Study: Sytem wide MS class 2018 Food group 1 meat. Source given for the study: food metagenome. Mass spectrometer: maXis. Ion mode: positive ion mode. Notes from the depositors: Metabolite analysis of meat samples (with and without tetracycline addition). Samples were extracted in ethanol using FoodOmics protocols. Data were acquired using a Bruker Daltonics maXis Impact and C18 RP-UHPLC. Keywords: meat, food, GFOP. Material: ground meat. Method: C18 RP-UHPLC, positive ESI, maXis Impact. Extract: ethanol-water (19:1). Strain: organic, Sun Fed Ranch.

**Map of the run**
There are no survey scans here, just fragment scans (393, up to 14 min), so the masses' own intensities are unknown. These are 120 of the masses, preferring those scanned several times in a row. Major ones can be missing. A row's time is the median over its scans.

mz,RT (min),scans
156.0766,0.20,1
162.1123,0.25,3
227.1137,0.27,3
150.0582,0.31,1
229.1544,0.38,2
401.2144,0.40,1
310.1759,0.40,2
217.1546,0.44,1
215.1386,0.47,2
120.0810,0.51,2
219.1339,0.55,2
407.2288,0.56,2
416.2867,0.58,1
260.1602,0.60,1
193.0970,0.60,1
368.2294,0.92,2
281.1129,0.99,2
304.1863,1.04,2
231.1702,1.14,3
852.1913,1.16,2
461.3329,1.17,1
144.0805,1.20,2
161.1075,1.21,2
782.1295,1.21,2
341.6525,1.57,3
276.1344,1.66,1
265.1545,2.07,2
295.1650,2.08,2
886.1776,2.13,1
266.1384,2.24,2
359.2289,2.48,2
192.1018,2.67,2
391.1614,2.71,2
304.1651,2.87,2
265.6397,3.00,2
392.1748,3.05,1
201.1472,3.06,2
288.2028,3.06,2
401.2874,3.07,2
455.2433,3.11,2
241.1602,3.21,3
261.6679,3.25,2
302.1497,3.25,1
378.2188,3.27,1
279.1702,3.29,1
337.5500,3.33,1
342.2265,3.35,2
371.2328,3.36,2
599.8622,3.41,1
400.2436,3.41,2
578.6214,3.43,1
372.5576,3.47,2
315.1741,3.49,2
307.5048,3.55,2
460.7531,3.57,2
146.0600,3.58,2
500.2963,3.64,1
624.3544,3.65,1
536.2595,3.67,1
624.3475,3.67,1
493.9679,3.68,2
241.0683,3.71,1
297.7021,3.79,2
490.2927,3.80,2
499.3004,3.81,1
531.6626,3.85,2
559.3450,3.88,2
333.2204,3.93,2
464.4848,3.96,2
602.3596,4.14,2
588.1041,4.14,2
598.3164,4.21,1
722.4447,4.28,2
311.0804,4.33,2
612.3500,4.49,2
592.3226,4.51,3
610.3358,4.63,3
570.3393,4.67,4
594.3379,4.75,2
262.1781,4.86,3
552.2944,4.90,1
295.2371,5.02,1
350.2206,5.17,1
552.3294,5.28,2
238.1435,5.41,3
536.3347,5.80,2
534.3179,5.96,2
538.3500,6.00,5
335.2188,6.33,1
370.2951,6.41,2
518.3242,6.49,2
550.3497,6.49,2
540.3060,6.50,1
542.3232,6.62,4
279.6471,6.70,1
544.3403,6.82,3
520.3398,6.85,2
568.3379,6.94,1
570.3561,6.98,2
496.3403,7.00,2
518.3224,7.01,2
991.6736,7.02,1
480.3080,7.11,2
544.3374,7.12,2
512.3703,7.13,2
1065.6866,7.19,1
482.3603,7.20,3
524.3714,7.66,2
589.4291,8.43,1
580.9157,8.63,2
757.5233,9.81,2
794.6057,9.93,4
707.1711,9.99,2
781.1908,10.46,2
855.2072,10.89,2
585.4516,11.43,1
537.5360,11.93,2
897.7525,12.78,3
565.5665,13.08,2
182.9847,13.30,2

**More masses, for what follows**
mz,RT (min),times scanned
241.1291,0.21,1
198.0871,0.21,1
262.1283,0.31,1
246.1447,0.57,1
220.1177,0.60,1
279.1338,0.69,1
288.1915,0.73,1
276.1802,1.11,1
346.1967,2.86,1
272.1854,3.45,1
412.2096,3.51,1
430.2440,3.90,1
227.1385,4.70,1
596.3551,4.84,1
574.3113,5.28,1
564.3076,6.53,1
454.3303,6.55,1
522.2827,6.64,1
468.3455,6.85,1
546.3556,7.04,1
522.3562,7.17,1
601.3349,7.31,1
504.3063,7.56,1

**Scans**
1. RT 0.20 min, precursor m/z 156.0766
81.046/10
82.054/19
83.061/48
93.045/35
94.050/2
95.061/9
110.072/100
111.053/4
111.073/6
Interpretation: Putatively histidine (C6H9N3O2, [M+H]+): NC(Cc1cnc[nH]1)C(=O)O.
Peaks: 83.061: C4H7N2+ from *Cc1cnc[nH]1; 93.045: C5H5N2+ loss of CH5NO2; 95.061: C5H7N2+ loss of CH3NO2; 110.072: C5H8N3+ histidine immonium

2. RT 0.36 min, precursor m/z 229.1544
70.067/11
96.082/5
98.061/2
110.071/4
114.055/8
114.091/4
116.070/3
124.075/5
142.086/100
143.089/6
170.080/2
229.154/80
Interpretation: Tentatively Tmap, CC(C(=O)N1CCCC1C(=O)[O-])[N+](C)(C)C (C11H21N2O3, [M]+). Confidence 0.69.
Possible structures (probability): 69% Tmap, CC(C(=O)N1CCCC1C(=O)[O-])[N+](C)(C)C as [M]+; 3% C[N+](C)(C)CCC(=O)N1CCCC1C(=O)O as [M]+ (in silico); 28% other
Peaks: 96.082: C6H10N+; 114.055: C5H8NO2+; 114.091: C6H12NO+; 142.086: C7H12NO2+ loss of C4H9NO; 229.154: C11H21N2O3+ precursor

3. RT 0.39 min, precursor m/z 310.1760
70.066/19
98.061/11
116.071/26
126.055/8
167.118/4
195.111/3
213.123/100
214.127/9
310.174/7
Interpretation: [M+H]+ of C15H23N3O4; probably Pro-Pro-Pro, O=C(O)C1CCCN1C(=O)C1CCCN1C(=O)C1CCCN1 or a near isomer. Confidence 0.77.
Peaks: 98.061: C5H8NO+; 116.071: C5H10NO2+; 126.055: C6H8NO2+; 213.123: C10H17N2O3+ loss of C5H7NO; 310.174: C15H24N3O4+ precursor

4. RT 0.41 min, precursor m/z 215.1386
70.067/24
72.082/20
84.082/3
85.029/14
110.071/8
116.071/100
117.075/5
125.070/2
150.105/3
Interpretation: C10H18N2O3, seen as [M+H]+. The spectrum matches Valylproline, CC(C)C(N)C(=O)N1CCCC1C(=O)O (MSI level 2).
Peaks: 72.082: C4H10N+ valine immonium; 84.082: C5H10N+; 116.071: C5H10NO2+ from *N1CCCC1C(=O)O

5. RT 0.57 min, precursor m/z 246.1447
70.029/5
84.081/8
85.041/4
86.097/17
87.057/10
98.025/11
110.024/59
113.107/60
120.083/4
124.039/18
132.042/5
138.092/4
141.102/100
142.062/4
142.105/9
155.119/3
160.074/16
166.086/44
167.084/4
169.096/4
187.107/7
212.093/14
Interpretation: Tentatively Asn-Leu, CC(C)CC(NC(=O)C(N)CC(N)=O)C(=O)O or a related isomer (C10H19N3O4, [M+H]+). Confidence 0.64.
Peaks: 70.029: C3H4NO+; 84.081: C5H10N+; 86.097: C5H12N+; 98.025: C4H4NO2+; 110.024: C5H4NO2+; 113.107: C6H13N2+; 124.039: C6H6NO2+; 141.102: C7H13N2O+; 166.086: C9H12NO2+

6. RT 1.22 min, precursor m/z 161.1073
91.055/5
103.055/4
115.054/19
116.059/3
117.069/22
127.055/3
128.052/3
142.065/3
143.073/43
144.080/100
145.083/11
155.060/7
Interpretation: Likely Tryptamine, NCCc1c[nH]c2ccccc12 (C10H12N2, [M+H]+). Confidence 0.83.
Possible structures for C10H12N2 [M+H]+ (probability): 83% Tryptamine, NCCc1c[nH]c2ccccc12; 17% other
Peaks: 91.055: C7H7+ loss of C3H6N2; 103.055: C8H7+ loss of C2H6N2; 115.054: C9H7+ loss of CH6N2; 143.073: C10H9N+•; 144.080: C10H10N+ loss of NH3

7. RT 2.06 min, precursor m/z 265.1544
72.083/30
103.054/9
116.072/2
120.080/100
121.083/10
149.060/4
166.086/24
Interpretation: Putatively Valylphenylalanine (C14H20N2O3, [M+H]+): CC(C)C(N)C(=O)NC(Cc1ccccc1)C(=O)O.
Peaks: 103.054: C8H7+; 120.080: C8H10N+ phenylalanine immonium; 166.086: C9H12NO2+ from *NC(Cc1ccccc1)C(=O)O

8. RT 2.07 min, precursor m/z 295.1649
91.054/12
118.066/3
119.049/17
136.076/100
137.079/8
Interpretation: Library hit: H-Tyr-Leu-OH; C15H22N2O4; [M+H]+; CC(C)CC(NC(=O)C(N)Cc1ccc(O)cc1)C(=O)O. The spectrum does not separate it from H-Tyr-Ile-OH (CCC(C)C(NC(=O)C(N)Cc1ccc(O)cc1)C(=O)O).
Peaks: 91.054: C7H7+; 119.049: C8H7O+; 136.076: C8H10NO+

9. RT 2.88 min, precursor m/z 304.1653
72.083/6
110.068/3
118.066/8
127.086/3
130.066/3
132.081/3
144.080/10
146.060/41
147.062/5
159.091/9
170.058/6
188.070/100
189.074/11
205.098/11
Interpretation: Tentatively Val-trp, CC(C)C(N)C(=O)NC(Cc1c[nH]c2ccccc12)C(=O)O or a related isomer (C16H21N3O3, [M+H]+). Confidence 0.63.
Peaks: 118.066: C8H8N+; 144.080: C10H10N+; 146.060: C9H8NO+; 188.070: C11H10NO2+; 205.098: C11H13N2O2+ loss of C5H9NO

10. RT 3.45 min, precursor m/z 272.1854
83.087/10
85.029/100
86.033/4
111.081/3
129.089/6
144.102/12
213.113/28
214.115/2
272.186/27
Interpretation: Fragments are those of a acylcarnitine. Mass fits CAR 7:1, C14H25NO4, as [M+H]+. The chain is known only by its carbons and double bonds.
Peaks: 85.029: C4H5O2+; 144.102: C7H14NO2+; 213.113: C11H17O4+ loss of C3H9N; 272.186: C14H26NO4+ precursor

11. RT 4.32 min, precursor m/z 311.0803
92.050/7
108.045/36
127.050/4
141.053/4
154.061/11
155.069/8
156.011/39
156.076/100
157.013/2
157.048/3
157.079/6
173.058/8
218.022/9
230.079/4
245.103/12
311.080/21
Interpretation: Likely Sulfadimethoxine, COc1cc(NS(=O)(=O)c2ccc(N)cc2)nc(OC)n1 (C12H14N4O4S, [M+H]+). Confidence 0.79.
Possible structures for C12H14N4O4S [M+H]+ (probability): 79% Sulfadimethoxine, COc1cc(NS(=O)(=O)c2ccc(N)cc2)nc(OC)n1; 9% sulphamoprine, COc1cc(OC)nc(NS(=O)(=O)c2ccc(N)cc2)n1; 5% Sulfadoxine, COc1ncnc(NS(=O)(=O)c2ccc(N)cc2)c1OC; 7% other
Peaks: 92.050: C6H6N+ from *c1ccc(N)cc1; 108.045: C6H6NO+; 154.061: C6H8N3O2+ from *Nc1cc(OC)nc(OC)n1; 156.076: C6H10N3O2+ from *Nc1cc(OC)nc(OC)n1; 311.080: C12H15N4O4S+ precursor

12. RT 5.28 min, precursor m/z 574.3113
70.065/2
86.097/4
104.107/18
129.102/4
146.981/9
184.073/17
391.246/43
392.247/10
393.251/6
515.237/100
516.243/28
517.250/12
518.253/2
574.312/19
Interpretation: Tentatively the lipid PC 18:1;O (C26H50NO9P, [M+Na]+). Confidence 0.86.
Peaks: 104.107: C5H14NO+; 146.981: C2H5NaO4P+; 391.246: C21H36NaO5+; 515.237: C23H41NaO9P+ loss of C3H9N; 574.312: C26H50NNaO9P+ precursor

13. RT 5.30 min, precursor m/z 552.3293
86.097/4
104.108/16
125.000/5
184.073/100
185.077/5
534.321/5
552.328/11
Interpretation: Comes out with scan 12, and the two masses fit one molecule, C26H50NO9P, as [M+Na]+ there and [M+H]+ here. Tentatively the lipid LPC 18:2;O2 (C26H50NO9P, [M+H]+). Confidence 0.90.
Peaks: 104.108: C5H14NO+; 125.000: C2H6O4P+; 184.073: C5H15NO4P+; 534.321: C26H49NO8P+ loss of H2O; 552.328: C26H51NO9P+ precursor

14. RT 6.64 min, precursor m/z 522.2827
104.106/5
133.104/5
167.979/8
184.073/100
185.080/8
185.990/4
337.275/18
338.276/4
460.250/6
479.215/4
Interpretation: Tentatively the lipid LPS 18:2 (C24H44NO9P, [M+H]+). This scan alone may not settle the call. Confidence 0.63.
Peaks: 184.073: C5H15NO4P+; 337.275: C21H37O3+

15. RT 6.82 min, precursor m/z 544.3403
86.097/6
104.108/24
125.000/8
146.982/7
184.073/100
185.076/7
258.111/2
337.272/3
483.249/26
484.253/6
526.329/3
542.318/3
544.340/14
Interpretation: Likely the lipid LPC 20:4 (C28H50NO7P, [M+H]+). Confidence 0.73.
Peaks: 86.097: C5H12N+; 104.108: C5H14NO+; 125.000: C2H6O4P+; 184.073: C5H15NO4P+; 544.340: C28H51NO7P+ precursor

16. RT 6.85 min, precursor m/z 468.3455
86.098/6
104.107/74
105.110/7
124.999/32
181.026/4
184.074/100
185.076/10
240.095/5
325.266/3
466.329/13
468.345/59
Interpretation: Tentatively the lipid LPC O-15:0 (C23H50NO6P, [M+H]+). Confidence 0.61.
Peaks: 104.107: C5H14NO+; 184.074: C5H15NO4P+; 468.345: C23H51NO6P+ precursor

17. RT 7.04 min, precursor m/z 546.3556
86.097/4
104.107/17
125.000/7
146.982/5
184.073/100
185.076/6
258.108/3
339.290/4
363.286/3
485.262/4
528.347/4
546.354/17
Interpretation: Likely the lipid LPC 20:3 (C28H52NO7P, [M+H]+). Confidence 0.73.
Peaks: 104.107: C5H14NO+; 125.000: C2H6O4P+; 184.073: C5H15NO4P+; 339.290: C21H39O3+; 528.347: C28H51NO6P+ loss of H2O; 546.354: C28H53NO7P+ precursor

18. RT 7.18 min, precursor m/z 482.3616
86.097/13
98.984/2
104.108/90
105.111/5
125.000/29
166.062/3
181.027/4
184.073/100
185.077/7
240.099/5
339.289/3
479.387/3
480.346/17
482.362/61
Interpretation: [M+H]+ of LPC O-16:0, C24H52NO6P; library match, given at the level the spectrum supports.
Peaks: 86.097: C5H12N+; 98.984: H4O4P+; 104.108: C5H14NO+; 125.000: C2H6O4P+; 166.062: C5H13NO3P+; 184.073: C5H15NO4P+; 482.362: C24H53NO6P+ precursor

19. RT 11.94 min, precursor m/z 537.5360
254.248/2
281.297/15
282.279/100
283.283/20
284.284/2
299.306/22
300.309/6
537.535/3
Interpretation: Tentatively N-[2-(hexadecanoylamino)ethyl]hexadecanamide, CCCCCCCCCCCCCCCC(=O)NCCNC(=O)CCCCCCCCCCCCCCC or a related isomer (C34H68N2O2, [M+H]+). Confidence 0.68.
Peaks: 281.297: C18H37N2+; 282.279: C18H36NO+; 299.306: C18H39N2O+; 537.535: C34H69N2O2+ precursor

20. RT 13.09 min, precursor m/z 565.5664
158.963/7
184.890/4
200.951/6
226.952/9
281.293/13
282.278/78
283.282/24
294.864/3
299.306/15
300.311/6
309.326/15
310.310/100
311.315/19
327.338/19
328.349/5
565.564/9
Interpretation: [M+H]+ of C36H72N2O2; probably N-[2-(hexadecanoylamino)ethyl]octadecanamide, CCCCCCCCCCCCCCCCCC(=O)NCCNC(=O)CCCCCCCCCCCCCCC or a near isomer. This scan alone may not settle the call. Confidence 0.73.
Peaks: 299.306: C18H39N2O+; 309.326: C20H41N2+; 310.310: C20H40NO+; 327.338: C20H43N2O+; 565.564: C36H73N2O2+ precursor

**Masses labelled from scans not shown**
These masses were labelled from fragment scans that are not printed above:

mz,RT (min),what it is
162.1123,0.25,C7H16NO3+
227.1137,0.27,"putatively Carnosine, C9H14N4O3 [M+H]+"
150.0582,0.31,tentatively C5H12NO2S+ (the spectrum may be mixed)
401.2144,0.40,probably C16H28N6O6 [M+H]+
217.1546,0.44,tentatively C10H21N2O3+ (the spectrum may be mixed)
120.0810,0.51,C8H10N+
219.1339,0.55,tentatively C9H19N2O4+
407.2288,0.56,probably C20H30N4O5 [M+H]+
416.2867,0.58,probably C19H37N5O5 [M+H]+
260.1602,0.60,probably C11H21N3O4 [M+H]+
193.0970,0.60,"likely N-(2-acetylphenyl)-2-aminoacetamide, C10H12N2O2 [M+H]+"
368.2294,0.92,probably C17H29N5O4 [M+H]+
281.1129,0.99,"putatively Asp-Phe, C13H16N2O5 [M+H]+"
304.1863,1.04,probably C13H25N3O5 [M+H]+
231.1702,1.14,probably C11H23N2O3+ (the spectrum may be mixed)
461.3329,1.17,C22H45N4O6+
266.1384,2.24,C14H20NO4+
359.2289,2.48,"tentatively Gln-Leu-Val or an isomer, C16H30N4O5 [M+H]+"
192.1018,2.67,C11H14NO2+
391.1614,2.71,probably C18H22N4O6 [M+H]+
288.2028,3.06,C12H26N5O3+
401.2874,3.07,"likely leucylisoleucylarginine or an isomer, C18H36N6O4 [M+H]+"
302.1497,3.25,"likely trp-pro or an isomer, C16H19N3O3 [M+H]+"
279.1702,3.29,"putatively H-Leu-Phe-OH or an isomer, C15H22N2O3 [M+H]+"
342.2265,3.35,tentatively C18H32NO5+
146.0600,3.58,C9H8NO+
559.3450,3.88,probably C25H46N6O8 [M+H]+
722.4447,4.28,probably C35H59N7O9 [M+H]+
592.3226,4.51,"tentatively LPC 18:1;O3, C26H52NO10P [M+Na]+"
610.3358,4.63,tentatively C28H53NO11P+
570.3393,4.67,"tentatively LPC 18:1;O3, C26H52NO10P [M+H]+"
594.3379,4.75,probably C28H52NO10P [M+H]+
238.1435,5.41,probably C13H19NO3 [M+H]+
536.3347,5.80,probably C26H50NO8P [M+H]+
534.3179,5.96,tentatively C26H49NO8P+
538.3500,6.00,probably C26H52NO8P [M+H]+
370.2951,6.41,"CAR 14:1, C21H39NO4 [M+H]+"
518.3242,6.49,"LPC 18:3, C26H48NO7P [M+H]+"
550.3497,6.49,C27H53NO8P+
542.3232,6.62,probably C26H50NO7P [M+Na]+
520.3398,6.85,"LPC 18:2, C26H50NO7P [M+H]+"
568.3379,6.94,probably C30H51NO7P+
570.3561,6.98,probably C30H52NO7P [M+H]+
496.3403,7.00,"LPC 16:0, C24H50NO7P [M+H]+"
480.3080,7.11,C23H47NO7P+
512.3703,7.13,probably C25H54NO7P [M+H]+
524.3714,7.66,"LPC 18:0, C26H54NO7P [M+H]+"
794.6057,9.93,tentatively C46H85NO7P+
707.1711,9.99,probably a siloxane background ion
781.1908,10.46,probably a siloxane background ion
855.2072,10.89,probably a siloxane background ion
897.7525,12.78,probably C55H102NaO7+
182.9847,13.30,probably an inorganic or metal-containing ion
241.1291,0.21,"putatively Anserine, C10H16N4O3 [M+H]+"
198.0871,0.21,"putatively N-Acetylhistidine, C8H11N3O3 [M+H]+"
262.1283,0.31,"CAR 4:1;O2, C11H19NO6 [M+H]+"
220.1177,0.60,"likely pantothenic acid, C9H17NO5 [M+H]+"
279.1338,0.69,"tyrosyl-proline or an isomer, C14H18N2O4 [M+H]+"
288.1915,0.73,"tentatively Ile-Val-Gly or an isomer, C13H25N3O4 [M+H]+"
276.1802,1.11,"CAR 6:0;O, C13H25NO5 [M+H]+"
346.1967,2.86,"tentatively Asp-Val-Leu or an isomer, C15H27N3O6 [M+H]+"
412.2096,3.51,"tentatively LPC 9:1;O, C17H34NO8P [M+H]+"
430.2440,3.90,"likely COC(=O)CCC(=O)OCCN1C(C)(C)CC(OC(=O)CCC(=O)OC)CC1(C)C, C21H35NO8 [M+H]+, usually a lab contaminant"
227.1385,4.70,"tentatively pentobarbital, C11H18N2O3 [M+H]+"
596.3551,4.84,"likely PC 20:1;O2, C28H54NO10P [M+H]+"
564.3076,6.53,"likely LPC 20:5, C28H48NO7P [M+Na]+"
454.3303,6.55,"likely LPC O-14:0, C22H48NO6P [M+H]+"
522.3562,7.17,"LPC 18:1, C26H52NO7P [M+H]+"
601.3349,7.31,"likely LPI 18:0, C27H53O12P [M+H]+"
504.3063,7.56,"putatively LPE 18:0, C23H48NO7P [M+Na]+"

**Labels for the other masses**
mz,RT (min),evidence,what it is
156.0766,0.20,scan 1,"putatively histidine, C6H9N3O2 [M+H]+"
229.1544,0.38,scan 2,"tentatively Tmap, C11H21N2O3 [M]+"
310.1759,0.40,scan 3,"likely Pro-Pro-Pro or an isomer, C15H23N3O4 [M+H]+"
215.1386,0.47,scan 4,"putatively Valylproline, C10H18N2O3 [M+H]+"
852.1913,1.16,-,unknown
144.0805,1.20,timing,probably [M+H-NH3]+ of the molecule that gives 161.1075 (likely Tryptamine)
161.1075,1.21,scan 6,"likely Tryptamine, C10H12N2 [M+H]+"
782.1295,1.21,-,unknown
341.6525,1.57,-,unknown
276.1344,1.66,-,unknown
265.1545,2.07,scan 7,"putatively Valylphenylalanine, C14H20N2O3 [M+H]+"
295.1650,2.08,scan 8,"putatively H-Tyr-Leu-OH or an isomer, C15H22N2O4 [M+H]+"
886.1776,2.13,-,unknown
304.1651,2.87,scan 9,"tentatively Val-trp or an isomer, C16H21N3O3 [M+H]+"
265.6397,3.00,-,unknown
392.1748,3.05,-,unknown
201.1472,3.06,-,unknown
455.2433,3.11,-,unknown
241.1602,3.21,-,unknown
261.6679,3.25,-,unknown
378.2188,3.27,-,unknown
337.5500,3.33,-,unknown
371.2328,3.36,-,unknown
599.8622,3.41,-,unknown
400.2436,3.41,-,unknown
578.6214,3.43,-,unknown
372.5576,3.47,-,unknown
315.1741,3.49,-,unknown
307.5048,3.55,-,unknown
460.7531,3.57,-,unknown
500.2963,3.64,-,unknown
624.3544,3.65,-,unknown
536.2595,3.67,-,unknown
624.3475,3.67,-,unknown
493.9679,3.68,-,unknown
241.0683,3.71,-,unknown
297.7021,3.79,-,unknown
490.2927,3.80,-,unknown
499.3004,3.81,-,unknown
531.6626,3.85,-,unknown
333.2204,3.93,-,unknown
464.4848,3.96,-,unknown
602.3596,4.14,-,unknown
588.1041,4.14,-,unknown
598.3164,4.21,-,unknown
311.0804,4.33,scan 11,"likely Sulfadimethoxine, C12H14N4O4S [M+H]+, often an added standard"
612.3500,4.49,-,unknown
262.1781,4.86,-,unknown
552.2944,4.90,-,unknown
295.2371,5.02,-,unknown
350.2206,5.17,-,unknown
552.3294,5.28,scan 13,"tentatively LPC 18:2;O2, C26H50NO9P [M+H]+"
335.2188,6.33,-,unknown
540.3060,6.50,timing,probably [M+Na]+ of the molecule that gives 518.3242 (LPC 18:3)
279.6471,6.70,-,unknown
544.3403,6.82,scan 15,"likely LPC 20:4, C28H50NO7P [M+H]+"
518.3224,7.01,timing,probably [M+Na]+ of the molecule that gives 496.3403 (LPC 16:0)
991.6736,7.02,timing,probably [2M+H]+ of the molecule that gives 496.3403 (LPC 16:0)
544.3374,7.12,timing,probably [M+Na]+ of the molecule that gives 522.3562 (LPC 18:1)
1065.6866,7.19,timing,probably [2M+Na]+ of the molecule that gives 522.3562 (LPC 18:1)
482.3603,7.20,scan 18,"putatively LPC O-16:0, C24H52NO6P [M+H]+"
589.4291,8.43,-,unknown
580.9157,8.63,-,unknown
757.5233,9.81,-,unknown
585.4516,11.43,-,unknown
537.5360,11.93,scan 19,"tentatively N-[2-(hexadecanoylamino)ethyl]hexadecanamide or an isomer, C34H68N2O2 [M+H]+, usually a lab contaminant"
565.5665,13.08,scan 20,"likely N-[2-(hexadecanoylamino)ethyl]octadecanamide or an isomer, C36H72N2O2 [M+H]+, usually a lab contaminant"
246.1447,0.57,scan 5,"tentatively Asn-Leu or an isomer, C10H19N3O4 [M+H]+"
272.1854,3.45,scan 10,"CAR 7:1, C14H25NO4 [M+H]+"
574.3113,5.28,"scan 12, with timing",probably [M+Na]+ of the molecule that gives 552.3294 (tentatively LPC 18:2;O2)
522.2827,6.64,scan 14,"tentatively LPS 18:2, C24H44NO9P [M+H]+"
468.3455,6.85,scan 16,"tentatively LPC O-15:0, C23H50NO6P [M+H]+"
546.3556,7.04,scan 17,"likely LPC 20:3, C28H52NO7P [M+H]+"

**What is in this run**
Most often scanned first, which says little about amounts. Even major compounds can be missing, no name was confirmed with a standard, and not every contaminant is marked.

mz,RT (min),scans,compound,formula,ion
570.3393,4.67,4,tentatively LPC 18:1;O3,C26H52NO10P,[M+H]+
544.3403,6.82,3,likely LPC 20:4,C28H50NO7P,[M+H]+
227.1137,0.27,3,putatively Carnosine,C9H14N4O3,[M+H]+
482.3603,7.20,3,putatively LPC O-16:0,C24H52NO6P,[M+H]+
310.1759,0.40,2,likely Pro-Pro-Pro or an isomer,C15H23N3O4,[M+H]+
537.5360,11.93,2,"tentatively N-[2-(hexadecanoylamino)ethyl]hexadecanamide or an isomer, usually a lab contaminant",C34H68N2O2,[M+H]+
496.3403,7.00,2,LPC 16:0,C24H50NO7P,[M+H]+
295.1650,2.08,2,putatively H-Tyr-Leu-OH or an isomer,C15H22N2O4,[M+H]+
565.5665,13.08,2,"likely N-[2-(hexadecanoylamino)ethyl]octadecanamide or an isomer, usually a lab contaminant",C36H72N2O2,[M+H]+
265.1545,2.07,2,putatively Valylphenylalanine,C14H20N2O3,[M+H]+
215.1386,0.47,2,putatively Valylproline,C10H18N2O3,[M+H]+
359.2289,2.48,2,tentatively Gln-Leu-Val or an isomer,C16H30N4O5,[M+H]+
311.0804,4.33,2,"likely Sulfadimethoxine, often an added standard",C12H14N4O4S,[M+H]+
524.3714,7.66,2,LPC 18:0,C26H54NO7P,[M+H]+
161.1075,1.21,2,likely Tryptamine,C10H12N2,[M+H]+
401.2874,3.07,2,likely leucylisoleucylarginine or an isomer,C18H36N6O4,[M+H]+
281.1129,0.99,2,putatively Asp-Phe,C13H16N2O5,[M+H]+
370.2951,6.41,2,CAR 14:1,C21H39NO4,[M+H]+
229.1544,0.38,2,tentatively Tmap,C11H21N2O3,[M]+
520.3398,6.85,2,LPC 18:2,C26H50NO7P,[M+H]+
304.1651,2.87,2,tentatively Val-trp or an isomer,C16H21N3O3,[M+H]+
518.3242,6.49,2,LPC 18:3,C26H48NO7P,[M+H]+
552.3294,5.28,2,tentatively LPC 18:2;O2,C26H50NO9P,[M+H]+
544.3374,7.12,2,LPC 18:1,C26H52NO7P,probably [M+Na]+
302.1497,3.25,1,likely trp-pro or an isomer,C16H19N3O3,[M+H]+
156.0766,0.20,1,putatively histidine,C6H9N3O2,[M+H]+
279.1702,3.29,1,putatively H-Leu-Phe-OH or an isomer,C15H22N2O3,[M+H]+
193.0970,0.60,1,likely N-(2-acetylphenyl)-2-aminoacetamide,C10H12N2O2,[M+H]+
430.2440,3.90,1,"likely COC(=O)CCC(=O)OCCN1C(C)(C)CC(OC(=O)CCC(=O)OC)CC1(C)C, usually a lab contaminant",C21H35NO8,[M+H]+
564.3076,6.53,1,likely LPC 20:5,C28H48NO7P,[M+Na]+
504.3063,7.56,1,putatively LPE 18:0,C23H48NO7P,[M+Na]+
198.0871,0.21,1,putatively N-Acetylhistidine,C8H11N3O3,[M+H]+
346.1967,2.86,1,tentatively Asp-Val-Leu or an isomer,C15H27N3O6,[M+H]+
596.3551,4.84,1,likely PC 20:1;O2,C28H54NO10P,[M+H]+
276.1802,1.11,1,CAR 6:0;O,C13H25NO5,[M+H]+
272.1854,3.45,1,CAR 7:1,C14H25NO4,[M+H]+
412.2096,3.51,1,tentatively LPC 9:1;O,C17H34NO8P,[M+H]+
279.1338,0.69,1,tyrosyl-proline or an isomer,C14H18N2O4,[M+H]+
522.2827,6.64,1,tentatively LPS 18:2,C24H44NO9P,[M+H]+
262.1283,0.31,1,CAR 4:1;O2,C11H19NO6,[M+H]+
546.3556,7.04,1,likely LPC 20:3,C28H52NO7P,[M+H]+
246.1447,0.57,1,tentatively Asn-Leu or an isomer,C10H19N3O4,[M+H]+
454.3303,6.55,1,likely LPC O-14:0,C22H48NO6P,[M+H]+
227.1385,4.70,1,tentatively pentobarbital,C11H18N2O3,[M+H]+
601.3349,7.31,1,likely LPI 18:0,C27H53O12P,[M+H]+
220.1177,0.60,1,likely pantothenic acid,C9H17NO5,[M+H]+
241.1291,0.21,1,putatively Anserine,C10H16N4O3,[M+H]+
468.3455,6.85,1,tentatively LPC O-15:0,C23H50NO6P,[M+H]+
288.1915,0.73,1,tentatively Ile-Val-Gly or an isomer,C13H25N3O4,[M+H]+